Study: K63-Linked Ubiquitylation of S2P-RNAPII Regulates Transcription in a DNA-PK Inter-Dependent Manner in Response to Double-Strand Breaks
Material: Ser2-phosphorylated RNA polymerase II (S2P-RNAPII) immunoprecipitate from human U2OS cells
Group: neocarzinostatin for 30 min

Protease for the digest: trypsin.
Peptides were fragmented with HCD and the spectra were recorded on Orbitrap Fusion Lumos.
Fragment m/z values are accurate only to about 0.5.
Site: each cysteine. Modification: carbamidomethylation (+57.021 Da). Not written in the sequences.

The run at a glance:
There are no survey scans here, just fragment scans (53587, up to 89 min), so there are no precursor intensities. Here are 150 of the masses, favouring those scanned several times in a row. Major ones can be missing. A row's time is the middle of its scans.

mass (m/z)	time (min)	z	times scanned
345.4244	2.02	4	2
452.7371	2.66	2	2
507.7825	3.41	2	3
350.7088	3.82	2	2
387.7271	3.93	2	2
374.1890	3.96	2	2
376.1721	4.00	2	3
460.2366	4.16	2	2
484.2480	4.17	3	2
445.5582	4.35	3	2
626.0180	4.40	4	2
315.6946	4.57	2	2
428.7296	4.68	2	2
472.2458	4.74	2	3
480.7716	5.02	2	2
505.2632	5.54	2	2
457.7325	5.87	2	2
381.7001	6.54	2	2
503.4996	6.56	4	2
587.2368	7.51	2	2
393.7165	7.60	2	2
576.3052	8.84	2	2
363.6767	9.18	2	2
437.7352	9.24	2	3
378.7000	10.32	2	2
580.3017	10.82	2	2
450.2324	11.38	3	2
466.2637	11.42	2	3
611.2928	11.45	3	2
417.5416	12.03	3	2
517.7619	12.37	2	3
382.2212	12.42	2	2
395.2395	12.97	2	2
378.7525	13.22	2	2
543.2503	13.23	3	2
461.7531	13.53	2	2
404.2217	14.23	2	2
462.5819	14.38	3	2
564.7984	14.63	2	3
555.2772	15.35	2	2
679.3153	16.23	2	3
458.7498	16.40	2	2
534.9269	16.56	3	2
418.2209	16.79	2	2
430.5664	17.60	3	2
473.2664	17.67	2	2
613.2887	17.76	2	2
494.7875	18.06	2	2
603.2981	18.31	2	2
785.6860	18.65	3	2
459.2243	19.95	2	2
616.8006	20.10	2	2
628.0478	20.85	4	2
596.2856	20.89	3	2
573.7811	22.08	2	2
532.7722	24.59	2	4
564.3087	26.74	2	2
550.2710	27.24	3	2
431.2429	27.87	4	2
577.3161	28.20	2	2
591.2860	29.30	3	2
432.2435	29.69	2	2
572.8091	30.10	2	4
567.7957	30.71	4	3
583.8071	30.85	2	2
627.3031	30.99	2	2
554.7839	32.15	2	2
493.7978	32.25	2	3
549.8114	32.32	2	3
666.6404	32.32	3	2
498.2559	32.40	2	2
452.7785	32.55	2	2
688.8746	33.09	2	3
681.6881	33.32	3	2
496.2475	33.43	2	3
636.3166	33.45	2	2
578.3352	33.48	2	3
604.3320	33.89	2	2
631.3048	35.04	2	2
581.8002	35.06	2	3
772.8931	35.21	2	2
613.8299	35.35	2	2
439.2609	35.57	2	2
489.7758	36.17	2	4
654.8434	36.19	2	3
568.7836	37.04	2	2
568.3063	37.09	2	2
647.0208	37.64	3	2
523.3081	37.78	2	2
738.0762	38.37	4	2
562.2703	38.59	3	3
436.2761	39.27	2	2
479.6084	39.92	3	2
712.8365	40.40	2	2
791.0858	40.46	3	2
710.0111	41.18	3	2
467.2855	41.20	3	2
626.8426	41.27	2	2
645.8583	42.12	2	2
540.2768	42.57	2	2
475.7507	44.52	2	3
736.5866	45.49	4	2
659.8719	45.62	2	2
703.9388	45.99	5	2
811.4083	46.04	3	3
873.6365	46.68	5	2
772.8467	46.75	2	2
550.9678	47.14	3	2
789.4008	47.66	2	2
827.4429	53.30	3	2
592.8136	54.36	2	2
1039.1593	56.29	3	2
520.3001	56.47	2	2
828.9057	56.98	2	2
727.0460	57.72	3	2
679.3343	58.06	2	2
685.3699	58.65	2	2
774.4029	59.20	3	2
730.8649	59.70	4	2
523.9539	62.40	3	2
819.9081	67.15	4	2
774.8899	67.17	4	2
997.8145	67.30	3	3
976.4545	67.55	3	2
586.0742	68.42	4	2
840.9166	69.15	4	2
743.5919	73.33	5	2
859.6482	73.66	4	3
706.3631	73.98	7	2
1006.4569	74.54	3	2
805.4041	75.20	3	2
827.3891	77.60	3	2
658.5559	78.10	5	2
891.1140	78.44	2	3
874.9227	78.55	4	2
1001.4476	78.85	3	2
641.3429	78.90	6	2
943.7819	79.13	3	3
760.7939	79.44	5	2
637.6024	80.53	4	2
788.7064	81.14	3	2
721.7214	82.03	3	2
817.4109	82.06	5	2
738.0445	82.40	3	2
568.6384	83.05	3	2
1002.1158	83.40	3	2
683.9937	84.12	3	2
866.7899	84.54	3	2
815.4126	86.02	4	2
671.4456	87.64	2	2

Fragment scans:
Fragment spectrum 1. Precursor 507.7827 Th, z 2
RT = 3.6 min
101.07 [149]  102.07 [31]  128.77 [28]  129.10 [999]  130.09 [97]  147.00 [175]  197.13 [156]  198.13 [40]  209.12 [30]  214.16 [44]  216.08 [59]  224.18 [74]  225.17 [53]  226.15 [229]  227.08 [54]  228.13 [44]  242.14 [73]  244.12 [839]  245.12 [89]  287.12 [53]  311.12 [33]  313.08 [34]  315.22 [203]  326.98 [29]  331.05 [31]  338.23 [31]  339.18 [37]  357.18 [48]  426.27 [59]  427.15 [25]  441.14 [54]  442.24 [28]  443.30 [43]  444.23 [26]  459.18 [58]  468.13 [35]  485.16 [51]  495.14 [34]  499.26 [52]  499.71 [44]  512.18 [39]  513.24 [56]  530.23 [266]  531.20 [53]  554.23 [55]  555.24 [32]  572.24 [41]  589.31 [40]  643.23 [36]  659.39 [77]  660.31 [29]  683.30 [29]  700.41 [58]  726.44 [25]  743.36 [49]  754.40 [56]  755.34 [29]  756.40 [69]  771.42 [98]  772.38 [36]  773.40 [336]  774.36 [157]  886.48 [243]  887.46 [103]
Proposed sequence: KLNESQAPK
Confidence: very high
Annotation: 101.07 [a1], 129.10 [y1-H2O], 147.00 [y1], 214.16 [a2], 224.18 [b2-H2O], 226.15 [y2-H2O], 242.14 [b2], 244.12 [y2], 315.22 [y3], 338.23 [b3-H2O], 339.18 [b3-NH3], 426.27 [y4-NH3], 443.30 [y4], 513.24 [y5-NH3], 530.23 [y5], 531.20 [y5 iso1], 554.23 [b5-H2O], 572.24 [b5], 659.39 [y6], 660.31 [y6 iso1], 683.30 [b6-NH3], 700.41 [b6], 754.40 [b7-NH3], 756.40 [y7-NH3], 771.42 [b7], 772.38 [b7 iso1], 773.40 [y7], 774.36 [y7 iso1], 886.48 [y8], 887.46 [y8 iso1]

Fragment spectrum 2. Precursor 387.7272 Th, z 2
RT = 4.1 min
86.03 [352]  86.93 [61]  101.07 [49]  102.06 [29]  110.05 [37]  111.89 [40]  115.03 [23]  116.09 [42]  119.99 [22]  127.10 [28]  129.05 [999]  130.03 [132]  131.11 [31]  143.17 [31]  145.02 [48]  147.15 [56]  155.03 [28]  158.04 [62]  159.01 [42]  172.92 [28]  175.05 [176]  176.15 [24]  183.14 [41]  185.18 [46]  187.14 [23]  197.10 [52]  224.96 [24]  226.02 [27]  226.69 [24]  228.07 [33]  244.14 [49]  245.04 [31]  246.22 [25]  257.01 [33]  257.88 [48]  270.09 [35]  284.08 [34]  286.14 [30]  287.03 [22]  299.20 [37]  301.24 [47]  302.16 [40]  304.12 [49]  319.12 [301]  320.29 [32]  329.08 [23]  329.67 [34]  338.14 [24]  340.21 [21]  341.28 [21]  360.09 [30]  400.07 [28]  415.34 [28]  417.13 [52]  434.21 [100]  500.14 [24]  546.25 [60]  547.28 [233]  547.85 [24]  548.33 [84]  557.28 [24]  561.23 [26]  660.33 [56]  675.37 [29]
Proposed sequence: VKLDGSR
Confidence: very high
Annotation: 86.03 [imm. L/I], 175.05 [y1], 228.07 [b2], 244.14 [y2-H2O], 319.12 [y3], 341.28 [b3], 434.21 [y4], 547.28 [y5], 675.37 [y6]

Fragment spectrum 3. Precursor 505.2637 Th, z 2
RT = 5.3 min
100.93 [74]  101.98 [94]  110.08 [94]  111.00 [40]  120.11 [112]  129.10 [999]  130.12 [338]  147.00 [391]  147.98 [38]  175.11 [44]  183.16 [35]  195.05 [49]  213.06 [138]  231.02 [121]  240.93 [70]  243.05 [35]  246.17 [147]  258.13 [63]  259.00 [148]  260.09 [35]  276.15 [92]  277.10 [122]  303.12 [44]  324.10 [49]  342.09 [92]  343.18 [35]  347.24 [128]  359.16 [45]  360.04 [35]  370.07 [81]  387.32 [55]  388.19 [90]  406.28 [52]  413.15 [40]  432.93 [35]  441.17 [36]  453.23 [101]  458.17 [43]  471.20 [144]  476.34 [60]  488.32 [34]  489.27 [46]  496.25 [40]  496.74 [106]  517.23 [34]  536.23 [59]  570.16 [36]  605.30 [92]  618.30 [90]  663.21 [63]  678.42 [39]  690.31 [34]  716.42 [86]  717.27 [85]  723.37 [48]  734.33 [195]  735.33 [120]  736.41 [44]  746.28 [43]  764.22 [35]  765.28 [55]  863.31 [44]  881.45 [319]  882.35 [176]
Proposed sequence: KFEEETVK
Confidence: very high
Annotation: 120.11 [imm. F], 129.10 [y1-H2O], 147.00 [y1], 246.17 [y2], 258.13 [b2-H2O], 276.15 [b2], 303.12 [y5^2+], 347.24 [y3], 387.32 [b3-H2O], 388.19 [b3-NH3], 441.17 [y7^2+], 458.17 [y4-H2O], 476.34 [y4], 496.25 [p-H2O^2+], 517.23 [b4-NH3], 605.30 [y5], 663.21 [b5], 716.42 [y6-H2O], 734.33 [y6], 735.33 [y6 iso1], 746.28 [b6-H2O], 764.22 [b6], 881.45 [y7], 882.35 [y7 iso1]

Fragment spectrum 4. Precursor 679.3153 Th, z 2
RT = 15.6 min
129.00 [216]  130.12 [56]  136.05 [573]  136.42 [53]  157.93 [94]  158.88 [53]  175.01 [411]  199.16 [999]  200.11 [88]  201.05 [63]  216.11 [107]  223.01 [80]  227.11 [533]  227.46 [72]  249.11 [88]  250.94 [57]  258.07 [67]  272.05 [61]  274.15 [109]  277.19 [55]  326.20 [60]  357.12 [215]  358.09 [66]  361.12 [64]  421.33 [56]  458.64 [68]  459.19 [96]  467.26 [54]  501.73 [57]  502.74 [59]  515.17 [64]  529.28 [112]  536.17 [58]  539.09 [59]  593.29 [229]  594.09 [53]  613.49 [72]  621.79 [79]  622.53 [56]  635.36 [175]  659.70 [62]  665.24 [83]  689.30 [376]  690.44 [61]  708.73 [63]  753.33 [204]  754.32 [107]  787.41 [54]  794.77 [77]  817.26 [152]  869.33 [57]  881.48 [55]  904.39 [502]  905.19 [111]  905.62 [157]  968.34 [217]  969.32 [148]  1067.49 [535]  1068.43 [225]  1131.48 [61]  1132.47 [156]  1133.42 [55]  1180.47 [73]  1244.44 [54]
Proposed sequence: ILYSQCGDVM(ox)R
Confidence: very high
Annotation: 136.05 [imm. Y], 157.93 [y1-NH3], 175.01 [y1], 199.16 [a2], 227.11 [b2], 421.33 [y3], 459.19 [b4-H2O], 536.17 [y4], 593.29 [y5], 753.33 [y6], 754.32 [y6 iso1], 881.48 [y7], 968.34 [y8], 969.32 [y8 iso1], 1131.48 [y9], 1244.44 [y10]

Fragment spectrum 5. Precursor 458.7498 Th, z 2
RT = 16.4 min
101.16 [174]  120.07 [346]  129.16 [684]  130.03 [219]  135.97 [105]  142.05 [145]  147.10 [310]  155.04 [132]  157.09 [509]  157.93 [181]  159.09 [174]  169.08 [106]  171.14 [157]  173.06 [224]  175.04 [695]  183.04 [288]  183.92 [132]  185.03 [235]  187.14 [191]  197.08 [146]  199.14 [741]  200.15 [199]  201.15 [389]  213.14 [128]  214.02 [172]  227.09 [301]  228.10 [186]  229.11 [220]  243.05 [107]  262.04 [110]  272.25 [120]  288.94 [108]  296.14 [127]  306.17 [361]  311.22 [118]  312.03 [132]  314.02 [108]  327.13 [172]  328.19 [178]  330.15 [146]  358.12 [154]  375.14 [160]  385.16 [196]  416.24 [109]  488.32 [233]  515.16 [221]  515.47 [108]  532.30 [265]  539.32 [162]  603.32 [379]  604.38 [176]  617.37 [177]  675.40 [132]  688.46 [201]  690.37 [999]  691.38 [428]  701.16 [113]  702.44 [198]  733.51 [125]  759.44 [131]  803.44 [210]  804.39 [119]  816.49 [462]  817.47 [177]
Proposed sequence: IISAPEMR
Confidence: very high
Annotation: 157.09 [y1-H2O], 175.04 [y1], 199.14 [a2], 227.09 [b2], 296.14 [b3-H2O], 306.17 [y2], 532.30 [y4], 603.32 [y5], 604.38 [y5 iso1], 690.37 [y6], 691.38 [y6 iso1], 803.44 [y7], 804.39 [y7 iso1]

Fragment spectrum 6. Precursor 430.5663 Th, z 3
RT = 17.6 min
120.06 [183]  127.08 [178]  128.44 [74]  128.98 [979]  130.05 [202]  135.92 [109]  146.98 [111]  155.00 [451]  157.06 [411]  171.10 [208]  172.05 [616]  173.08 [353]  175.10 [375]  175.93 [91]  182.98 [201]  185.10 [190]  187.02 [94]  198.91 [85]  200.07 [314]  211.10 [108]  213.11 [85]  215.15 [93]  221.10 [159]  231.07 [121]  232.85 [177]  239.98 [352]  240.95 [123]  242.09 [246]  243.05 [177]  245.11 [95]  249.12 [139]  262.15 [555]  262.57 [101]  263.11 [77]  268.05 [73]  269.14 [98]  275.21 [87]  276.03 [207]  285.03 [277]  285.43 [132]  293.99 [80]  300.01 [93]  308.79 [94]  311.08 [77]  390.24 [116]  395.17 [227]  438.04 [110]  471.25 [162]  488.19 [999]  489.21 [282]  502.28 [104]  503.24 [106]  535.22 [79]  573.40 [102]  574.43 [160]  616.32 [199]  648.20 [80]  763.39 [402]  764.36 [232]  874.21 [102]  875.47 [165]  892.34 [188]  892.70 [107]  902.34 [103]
Proposed sequence: LGNIEFKPESR
Confidence: very high
Annotation: 120.06 [imm. F], 157.06 [y1-H2O], 171.10 [b2], 175.10 [y1], 245.11 [y2-NH3 or y4^2+], 262.15 [y2], 268.05 [b3-NH3], 308.79 [y5^2+], 471.25 [y4-NH3], 488.19 [y4], 489.21 [y4 iso1], 503.24 [y8^2+], 616.32 [y5], 763.39 [y6], 764.36 [y6 iso1], 892.34 [y7]

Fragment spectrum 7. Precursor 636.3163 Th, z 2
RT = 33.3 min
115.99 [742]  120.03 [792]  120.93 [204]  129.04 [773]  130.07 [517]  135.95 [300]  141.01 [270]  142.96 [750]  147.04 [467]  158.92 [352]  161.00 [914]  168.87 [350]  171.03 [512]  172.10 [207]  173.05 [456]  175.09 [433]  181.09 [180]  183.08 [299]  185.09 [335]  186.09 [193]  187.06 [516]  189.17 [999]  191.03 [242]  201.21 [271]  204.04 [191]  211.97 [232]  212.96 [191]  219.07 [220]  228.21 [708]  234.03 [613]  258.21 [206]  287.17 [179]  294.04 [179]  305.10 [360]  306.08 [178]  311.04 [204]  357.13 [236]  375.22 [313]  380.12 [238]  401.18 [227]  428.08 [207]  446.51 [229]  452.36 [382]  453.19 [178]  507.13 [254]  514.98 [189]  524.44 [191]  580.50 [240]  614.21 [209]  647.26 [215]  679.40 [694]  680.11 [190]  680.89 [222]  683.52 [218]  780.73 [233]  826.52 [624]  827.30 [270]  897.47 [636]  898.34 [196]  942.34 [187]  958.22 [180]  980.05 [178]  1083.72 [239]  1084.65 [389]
Proposed sequence: STGEAFVQFASK
Confidence: very high
Annotation: 120.03 [imm. F], 129.04 [y1-H2O], 147.04 [y1], 161.00 [a2], 171.03 [b2-H2O], 189.17 [b2], 228.21 [b3-H2O], 234.03 [y2], 287.17 [y3-H2O], 305.10 [y3], 357.13 [b4-H2O], 375.22 [b4], 428.08 [b5-H2O], 452.36 [y4], 580.50 [y5], 679.40 [y6], 826.52 [y7], 897.47 [y8], 898.34 [y8 iso1], 1083.72 [y10]

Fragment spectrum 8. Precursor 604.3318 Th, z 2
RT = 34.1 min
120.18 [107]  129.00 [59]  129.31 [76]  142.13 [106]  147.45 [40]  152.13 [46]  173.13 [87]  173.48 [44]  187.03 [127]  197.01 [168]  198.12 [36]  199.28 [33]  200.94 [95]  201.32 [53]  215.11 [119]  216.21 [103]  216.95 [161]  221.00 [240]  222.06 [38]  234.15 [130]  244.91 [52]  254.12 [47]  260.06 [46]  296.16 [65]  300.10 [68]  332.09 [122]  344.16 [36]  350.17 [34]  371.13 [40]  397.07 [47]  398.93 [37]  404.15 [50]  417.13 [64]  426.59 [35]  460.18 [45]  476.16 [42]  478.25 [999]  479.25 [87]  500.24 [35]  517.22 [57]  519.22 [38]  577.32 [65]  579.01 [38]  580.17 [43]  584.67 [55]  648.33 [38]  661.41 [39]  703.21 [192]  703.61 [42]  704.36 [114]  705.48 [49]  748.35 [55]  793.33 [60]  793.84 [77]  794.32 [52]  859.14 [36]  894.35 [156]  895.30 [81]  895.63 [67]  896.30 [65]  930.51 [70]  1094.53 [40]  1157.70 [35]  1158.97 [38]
Proposed sequence: ITVTSEVPFSK
Confidence: very high
Annotation: 120.18 [imm. F], 129.00 [y1-H2O], 187.03 [a2], 197.01 [b2-H2O], 215.11 [b2], 234.15 [y2], 296.16 [b3-H2O], 460.18 [y4-H2O], 478.25 [y4], 479.25 [y4 iso1], 577.32 [y5], 793.33 [y7], 894.35 [y8], 895.30 [y8 iso1], 1094.53 [y10]

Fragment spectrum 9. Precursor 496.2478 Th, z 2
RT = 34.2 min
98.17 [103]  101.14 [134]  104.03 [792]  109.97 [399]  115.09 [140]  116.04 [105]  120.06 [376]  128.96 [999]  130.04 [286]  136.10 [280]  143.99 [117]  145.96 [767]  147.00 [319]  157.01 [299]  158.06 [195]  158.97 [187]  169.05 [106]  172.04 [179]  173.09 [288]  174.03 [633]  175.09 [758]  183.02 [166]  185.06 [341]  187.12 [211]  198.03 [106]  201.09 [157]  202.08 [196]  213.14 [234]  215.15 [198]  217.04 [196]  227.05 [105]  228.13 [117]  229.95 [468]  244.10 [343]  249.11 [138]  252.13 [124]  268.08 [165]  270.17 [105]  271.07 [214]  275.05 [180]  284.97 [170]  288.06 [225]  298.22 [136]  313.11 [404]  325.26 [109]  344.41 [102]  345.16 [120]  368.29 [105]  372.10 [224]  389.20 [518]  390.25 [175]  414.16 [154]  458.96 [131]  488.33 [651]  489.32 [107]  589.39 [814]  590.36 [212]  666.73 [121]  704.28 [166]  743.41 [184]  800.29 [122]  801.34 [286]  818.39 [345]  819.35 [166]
Proposed sequence: (ac)-MNDTVTIR
Confidence: very high
Annotation: 104.03 [imm. M], 145.96 [a1], 174.03 [b1], 175.09 [y1], 270.17 [y2-H2O], 271.07 [b2-NH3], 288.06 [b2], 389.20 [y3], 390.25 [y3 iso1], 488.33 [y4], 489.32 [y4 iso1], 589.39 [y5], 590.36 [y5 iso1], 704.28 [b6 or y6], 800.29 [b7-NH3], 801.34 [y7-NH3], 818.39 [y7], 819.35 [y7 iso1]

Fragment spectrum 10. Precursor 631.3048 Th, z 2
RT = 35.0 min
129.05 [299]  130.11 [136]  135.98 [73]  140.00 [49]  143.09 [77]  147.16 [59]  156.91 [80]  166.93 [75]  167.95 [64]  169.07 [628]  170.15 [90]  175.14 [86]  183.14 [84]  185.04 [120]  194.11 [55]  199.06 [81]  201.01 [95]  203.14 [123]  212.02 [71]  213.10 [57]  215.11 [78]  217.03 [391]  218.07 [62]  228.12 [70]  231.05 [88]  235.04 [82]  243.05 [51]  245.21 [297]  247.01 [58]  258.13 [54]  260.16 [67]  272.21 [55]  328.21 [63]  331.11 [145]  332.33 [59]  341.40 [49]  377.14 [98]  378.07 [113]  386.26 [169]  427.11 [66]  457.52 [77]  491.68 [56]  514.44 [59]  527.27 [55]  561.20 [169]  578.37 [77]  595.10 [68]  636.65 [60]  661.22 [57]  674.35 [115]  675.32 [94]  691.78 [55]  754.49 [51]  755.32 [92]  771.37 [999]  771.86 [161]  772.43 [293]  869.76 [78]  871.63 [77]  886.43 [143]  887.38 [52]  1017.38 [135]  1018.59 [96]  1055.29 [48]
Proposed sequence: LMMDPLSGQNR
Confidence: very high
Annotation: 175.14 [y1], 217.03 [a2], 245.21 [b2], 386.26 [y7^2+], 561.20 [y5], 674.35 [y6], 754.49 [y7-NH3], 771.37 [y7], 886.43 [y8], 887.38 [y8 iso1], 1017.38 [y9]

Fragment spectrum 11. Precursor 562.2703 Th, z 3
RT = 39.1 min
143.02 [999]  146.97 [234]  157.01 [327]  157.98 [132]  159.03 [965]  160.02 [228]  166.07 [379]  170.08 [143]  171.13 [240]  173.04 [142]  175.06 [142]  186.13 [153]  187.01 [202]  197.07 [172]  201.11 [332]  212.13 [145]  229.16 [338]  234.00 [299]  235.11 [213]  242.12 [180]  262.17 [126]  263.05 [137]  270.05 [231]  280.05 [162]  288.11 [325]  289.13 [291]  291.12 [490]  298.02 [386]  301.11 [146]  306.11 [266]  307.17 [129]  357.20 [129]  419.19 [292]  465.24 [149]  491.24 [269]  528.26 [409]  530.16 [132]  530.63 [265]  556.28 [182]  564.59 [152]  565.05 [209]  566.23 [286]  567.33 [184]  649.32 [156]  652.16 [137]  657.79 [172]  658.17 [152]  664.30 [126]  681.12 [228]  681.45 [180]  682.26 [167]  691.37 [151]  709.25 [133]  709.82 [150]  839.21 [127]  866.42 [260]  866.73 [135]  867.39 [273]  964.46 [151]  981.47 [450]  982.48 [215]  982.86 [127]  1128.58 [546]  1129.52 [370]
Proposed sequence: AAVEWFDGKDFQGSK
Confidence: very high
Annotation: 143.02 [b2], 146.97 [y1], 159.03 [imm. W], 234.00 [y2], 242.12 [b3], 291.12 [y3], 419.19 [y4], 491.24 [y9^2+], 565.05 [y10^2+], 566.23 [y5], 657.79 [y11^2+], 664.30 [y6-NH3], 866.42 [y8], 981.47 [y9], 982.48 [y9 iso1], 1128.58 [y10], 1129.52 [y10 iso1]

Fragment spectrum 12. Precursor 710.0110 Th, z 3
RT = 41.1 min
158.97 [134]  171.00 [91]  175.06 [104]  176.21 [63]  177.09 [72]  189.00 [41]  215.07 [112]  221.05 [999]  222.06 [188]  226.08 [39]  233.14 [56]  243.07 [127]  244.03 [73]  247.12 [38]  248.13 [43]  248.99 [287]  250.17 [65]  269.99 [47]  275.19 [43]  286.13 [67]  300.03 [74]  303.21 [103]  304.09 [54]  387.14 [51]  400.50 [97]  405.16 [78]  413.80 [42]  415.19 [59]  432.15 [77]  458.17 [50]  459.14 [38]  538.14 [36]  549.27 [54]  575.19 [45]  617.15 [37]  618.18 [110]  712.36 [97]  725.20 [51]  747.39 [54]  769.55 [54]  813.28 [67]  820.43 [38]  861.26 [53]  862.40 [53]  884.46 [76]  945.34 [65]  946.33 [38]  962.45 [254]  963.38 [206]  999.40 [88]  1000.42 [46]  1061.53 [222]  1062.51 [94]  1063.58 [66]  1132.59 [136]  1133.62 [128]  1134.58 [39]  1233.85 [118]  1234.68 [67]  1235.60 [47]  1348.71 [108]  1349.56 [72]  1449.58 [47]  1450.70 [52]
Proposed sequence: TFLETSTDTAVTNEWEKR
Confidence: very high
Annotation: 158.97 [imm. W], 175.06 [y1], 221.05 [a2], 248.99 [b2], 286.13 [y2-NH3], 303.21 [y2], 415.19 [y3-NH3], 432.15 [y3], 618.18 [y4], 747.39 [y5], 861.26 [y6], 945.34 [y7-NH3], 946.33 [y7-NH3 iso1], 962.45 [y7], 1061.53 [y8], 1062.51 [y8 iso1], 1132.59 [y9], 1233.85 [y10], 1234.68 [y10 iso1], 1348.71 [y11], 1349.56 [y11 iso1], 1449.58 [y12], 1450.70 [y12 iso1]

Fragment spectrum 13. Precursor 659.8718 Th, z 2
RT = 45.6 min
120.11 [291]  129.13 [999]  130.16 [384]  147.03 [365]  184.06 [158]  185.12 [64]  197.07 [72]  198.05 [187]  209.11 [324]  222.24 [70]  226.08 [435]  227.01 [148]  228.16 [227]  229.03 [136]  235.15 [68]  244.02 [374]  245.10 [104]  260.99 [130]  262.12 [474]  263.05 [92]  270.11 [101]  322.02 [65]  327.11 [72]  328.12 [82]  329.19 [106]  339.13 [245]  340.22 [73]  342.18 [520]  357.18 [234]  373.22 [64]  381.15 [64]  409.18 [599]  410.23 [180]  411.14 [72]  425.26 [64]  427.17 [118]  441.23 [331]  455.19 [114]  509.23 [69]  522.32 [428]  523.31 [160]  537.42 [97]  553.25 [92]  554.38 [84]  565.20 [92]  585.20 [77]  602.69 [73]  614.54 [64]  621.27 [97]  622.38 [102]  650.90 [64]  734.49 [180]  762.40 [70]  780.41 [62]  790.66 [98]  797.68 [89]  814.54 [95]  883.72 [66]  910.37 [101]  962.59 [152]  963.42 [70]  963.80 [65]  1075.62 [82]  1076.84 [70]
Proposed sequence: DKLNNLVLFDK
Confidence: very high
Annotation: 120.11 [imm. F], 129.13 [y1-H2O], 147.03 [y1], 226.08 [b2-H2O], 244.02 [b2], 262.12 [y2], 329.19 [a3], 339.13 [b3-H2O], 357.18 [b3], 409.18 [y3], 410.23 [y3 iso1], 522.32 [y4], 523.31 [y4 iso1], 585.20 [b5], 602.69 [y10^2+], 621.27 [y5], 650.90 [p-H2O^2+], 734.49 [y6], 780.41 [b7-NH3], 910.37 [b8], 962.59 [y8], 963.42 [y8 iso1], 1075.62 [y9]

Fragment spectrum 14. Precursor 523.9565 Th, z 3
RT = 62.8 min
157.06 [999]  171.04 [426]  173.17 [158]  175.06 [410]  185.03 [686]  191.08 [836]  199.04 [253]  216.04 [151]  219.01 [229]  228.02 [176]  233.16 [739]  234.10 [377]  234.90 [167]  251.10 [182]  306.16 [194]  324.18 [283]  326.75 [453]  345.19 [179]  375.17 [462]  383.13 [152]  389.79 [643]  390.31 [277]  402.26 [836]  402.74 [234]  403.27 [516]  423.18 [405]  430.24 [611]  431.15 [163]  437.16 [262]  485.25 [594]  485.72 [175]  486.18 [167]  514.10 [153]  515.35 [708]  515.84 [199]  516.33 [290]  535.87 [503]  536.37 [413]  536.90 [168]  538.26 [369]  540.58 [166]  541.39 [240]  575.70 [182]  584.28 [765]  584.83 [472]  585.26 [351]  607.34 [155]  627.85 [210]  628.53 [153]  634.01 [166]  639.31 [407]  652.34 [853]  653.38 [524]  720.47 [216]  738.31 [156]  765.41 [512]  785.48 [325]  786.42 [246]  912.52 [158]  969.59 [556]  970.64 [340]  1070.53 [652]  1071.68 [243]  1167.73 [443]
Proposed sequence: FAPSPTGFLHLGGLR
Confidence: very high
Annotation: 157.06 [y1-H2O], 173.17 [y3^2+], 175.06 [y1], 191.08 [a2], 219.01 [b2], 324.18 [y9^3+], 326.75 [y6^2+], 345.19 [y3], 383.13 [y7^2+], 402.26 [y4], 485.25 [y9^2+], 515.35 [y5], 535.87 [y10^2+], 584.28 [y11^2+], 627.85 [y12^2+], 652.34 [y6], 765.41 [y7], 912.52 [y8], 969.59 [y9], 970.64 [y9 iso1], 1070.53 [y10], 1071.68 [y10 iso1], 1167.73 [y11]

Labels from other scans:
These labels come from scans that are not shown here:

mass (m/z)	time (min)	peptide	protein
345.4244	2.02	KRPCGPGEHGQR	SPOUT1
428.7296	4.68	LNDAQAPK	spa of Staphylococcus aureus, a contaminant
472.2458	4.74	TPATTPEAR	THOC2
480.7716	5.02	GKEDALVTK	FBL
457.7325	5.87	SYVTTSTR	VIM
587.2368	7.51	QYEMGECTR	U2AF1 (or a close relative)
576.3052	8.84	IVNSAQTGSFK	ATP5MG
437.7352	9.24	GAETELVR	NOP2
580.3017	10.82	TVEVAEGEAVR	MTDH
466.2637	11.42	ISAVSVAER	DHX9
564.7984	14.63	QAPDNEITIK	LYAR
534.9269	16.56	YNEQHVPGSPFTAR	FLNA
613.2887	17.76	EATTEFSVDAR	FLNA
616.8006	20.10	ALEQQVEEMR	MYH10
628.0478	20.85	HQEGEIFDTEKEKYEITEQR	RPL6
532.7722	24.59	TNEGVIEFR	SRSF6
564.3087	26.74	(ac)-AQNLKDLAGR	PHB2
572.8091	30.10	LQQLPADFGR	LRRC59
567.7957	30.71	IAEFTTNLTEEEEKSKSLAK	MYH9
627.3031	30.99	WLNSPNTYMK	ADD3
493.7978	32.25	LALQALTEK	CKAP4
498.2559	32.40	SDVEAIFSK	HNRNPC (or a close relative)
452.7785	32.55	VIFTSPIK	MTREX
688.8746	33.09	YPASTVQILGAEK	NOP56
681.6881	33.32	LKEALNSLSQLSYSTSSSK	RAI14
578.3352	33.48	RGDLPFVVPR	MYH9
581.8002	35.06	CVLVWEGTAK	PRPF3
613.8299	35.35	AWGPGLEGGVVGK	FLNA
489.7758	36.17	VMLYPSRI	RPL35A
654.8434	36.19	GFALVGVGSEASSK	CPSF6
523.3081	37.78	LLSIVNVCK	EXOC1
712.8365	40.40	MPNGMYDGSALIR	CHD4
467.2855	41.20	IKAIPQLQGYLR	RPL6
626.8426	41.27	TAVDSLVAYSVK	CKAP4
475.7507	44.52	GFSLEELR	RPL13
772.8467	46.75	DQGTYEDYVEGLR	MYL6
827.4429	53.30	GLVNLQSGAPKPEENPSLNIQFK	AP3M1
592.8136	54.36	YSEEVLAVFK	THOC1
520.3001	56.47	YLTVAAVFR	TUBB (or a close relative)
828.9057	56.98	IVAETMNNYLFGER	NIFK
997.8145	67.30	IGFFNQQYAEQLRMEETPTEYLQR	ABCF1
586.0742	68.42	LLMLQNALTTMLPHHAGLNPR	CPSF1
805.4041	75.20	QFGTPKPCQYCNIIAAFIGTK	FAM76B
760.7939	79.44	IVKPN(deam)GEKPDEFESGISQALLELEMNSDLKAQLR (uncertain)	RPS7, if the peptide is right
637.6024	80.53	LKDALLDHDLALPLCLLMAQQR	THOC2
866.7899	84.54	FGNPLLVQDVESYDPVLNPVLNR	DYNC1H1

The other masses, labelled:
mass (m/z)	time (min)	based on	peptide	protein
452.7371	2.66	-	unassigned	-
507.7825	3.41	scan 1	KLNESQAPK	spa of Staphylococcus aureus, a contaminant
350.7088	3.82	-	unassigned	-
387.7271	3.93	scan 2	VKLDGSR	RPS7
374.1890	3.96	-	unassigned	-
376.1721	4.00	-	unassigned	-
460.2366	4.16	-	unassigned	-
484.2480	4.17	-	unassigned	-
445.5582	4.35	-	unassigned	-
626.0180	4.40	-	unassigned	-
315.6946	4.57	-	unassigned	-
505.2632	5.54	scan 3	KFEEETVK	EIF5B
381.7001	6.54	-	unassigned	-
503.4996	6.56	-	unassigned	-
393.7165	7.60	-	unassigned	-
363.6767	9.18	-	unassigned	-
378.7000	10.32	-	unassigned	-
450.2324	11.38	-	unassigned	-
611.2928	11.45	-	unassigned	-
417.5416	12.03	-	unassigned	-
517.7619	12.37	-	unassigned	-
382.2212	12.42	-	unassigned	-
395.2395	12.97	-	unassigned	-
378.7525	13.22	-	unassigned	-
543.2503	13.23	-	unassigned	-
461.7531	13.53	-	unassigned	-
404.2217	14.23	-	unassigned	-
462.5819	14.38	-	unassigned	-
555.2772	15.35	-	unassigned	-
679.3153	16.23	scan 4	ILYSQCGDVM(ox)R	MYL6 (or a close relative)
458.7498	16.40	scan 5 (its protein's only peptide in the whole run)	IISAPEMR	IGFBP5 (rests on one peptide)
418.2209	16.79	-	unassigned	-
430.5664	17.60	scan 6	LGNIEFKPESR	MYO1B
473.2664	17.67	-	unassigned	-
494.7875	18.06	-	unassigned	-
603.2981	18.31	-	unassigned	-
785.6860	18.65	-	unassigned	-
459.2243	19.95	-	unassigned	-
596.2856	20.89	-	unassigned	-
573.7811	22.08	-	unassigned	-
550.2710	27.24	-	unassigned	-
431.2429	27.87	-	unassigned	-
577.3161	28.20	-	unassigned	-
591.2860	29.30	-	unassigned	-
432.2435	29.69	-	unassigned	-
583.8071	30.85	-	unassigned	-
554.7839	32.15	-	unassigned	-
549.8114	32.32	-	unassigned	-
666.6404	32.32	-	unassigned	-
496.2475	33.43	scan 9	(ac)-MNDTVTIR	RPS24
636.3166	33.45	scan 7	STGEAFVQFASK	HNRNPH3
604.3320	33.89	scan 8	ITVTSEVPFSK	RPL22
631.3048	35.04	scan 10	LMMDPLSGQNR	HNRNPR
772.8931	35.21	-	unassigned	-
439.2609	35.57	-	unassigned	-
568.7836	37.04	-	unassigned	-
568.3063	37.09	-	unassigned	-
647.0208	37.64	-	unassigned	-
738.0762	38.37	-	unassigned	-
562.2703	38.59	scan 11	AAVEWFDGKDFQGSK	EWSR1
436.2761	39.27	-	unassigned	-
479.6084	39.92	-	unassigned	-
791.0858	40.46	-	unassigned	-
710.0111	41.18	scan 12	TFLETSTDTAVTNEWEKR	EPB41L3
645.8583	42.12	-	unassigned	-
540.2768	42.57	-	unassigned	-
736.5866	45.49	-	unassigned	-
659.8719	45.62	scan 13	DKLNNLVLFDK	RPS25
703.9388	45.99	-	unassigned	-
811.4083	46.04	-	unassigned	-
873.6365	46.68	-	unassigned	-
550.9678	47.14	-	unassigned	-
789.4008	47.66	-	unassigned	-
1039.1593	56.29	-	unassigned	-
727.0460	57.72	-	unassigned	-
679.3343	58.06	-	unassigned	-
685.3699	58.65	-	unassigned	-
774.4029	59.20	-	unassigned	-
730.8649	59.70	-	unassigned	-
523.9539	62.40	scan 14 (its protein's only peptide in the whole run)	FAPSPTGFLHLGGLR	EARS2 (rests on one peptide)
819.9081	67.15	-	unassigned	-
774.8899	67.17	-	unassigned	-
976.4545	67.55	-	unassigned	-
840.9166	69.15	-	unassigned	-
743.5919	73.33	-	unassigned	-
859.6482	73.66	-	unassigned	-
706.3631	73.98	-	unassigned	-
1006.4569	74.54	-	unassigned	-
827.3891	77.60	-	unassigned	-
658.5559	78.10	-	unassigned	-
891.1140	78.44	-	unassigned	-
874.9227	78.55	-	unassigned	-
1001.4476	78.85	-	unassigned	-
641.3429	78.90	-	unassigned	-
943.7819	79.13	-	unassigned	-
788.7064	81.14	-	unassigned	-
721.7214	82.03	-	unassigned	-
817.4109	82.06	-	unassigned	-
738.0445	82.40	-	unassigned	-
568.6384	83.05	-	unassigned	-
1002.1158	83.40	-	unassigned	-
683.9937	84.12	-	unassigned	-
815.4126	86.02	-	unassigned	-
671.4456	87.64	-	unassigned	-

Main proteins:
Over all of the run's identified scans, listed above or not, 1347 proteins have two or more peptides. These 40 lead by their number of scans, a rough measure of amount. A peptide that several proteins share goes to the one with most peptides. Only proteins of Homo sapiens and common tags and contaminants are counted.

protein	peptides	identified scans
Myosin-9 (MYH9, P35579)	288	594
Plectin (PLEC, Q15149)	240	250
Actin, cytoplasmic 2 (ACTG1, P63261)	55	157
Immunoglobulin G-binding protein A (spa, P38507, Staphylococcus aureus), a common contaminant	48	115
DNA-dependent protein kinase catalytic subunit (PRKDC, P78527)	105	111
Myosin-10 (MYH10, P35580)	100	106
Neuroblast differentiation-associated protein AHNAK (AHNAK, Q09666)	101	104
Chromodomain-helicase-DNA-binding protein 4 (CHD4, Q14839)	89	100
Unconventional myosin-Ic (MYO1C, O00159)	73	83
Microtubule-associated protein 1B (MAP1B, P46821)	74	78
Treacle protein (TCOF1, Q13428)	67	78
Myosin light polypeptide 6 (MYL6, P60660)	29	78
Eukaryotic translation initiation factor 5B (EIF5B, O60841)	64	75
DNA-directed RNA polymerase II subunit RPB1 (POLR2A, P24928)	68	72
Filamin-A (FLNA, P21333)	68	71
Pre-mRNA-processing-splicing factor 8 (PRPF8, Q6P2Q9)	67	69
Splicing factor 3B subunit 1 (SF3B1, O75533)	62	64
Peptidyl-prolyl cis-trans isomerase B (PPIB, P23284)	28	64
U5 small nuclear ribonucleoprotein 200 kDa helicase (SNRNP200, O75643)	61	62
Vimentin (VIM, P08670)	52	61
Splicing factor 3B subunit 3 (SF3B3, Q15393)	51	60
Spectrin beta chain, non-erythrocytic 1 (SPTBN1, Q01082)	59	59
Keratin, type II cytoskeletal 1 (KRT1, P04264), a common contaminant	42	56
DNA-directed RNA polymerase II subunit RPB2 (POLR2B, P30876)	50	52
ATP-binding cassette sub-family F member 1 (ABCF1, Q8NE71)	44	51
Splicing factor 3B subunit 2 (SF3B2, Q13435)	45	50
DNA topoisomerase 1 (TOP1, P11387)	38	48
U4/U6.U5 tri-snRNP-associated protein 1 (SART1, O43290)	40	47
116 kDa U5 small nuclear ribonucleoprotein component (EFTUD2, Q15029)	42	44
Cytoskeleton-associated protein 4 (CKAP4, Q07065)	37	44
WW domain-binding protein 11 (WBP11, Q9Y2W2)	30	44
Heterogeneous nuclear ribonucleoprotein M (HNRNPM, P52272)	40	43
Keratin, type I cytoskeletal 10 (KRT10, P13645), a common contaminant	34	43
Spectrin alpha chain, non-erythrocytic 1 (SPTAN1, Q13813)	41	41
Heterogeneous nuclear ribonucleoproteins A2/B1 (HNRNPA2B1, P22626)	28	41
Band 4.1-like protein 3 (EPB41L3, Q9Y2J2)	38	40
Splicing factor 3A subunit 1 (SF3A1, Q15459)	36	40
ADP/ATP translocase 2 (SLC25A5, P05141)	27	40
H/ACA ribonucleoprotein complex subunit DKC1 (DKC1, O60832)	35	39
Kinectin (KTN1, Q86UP2)	38	38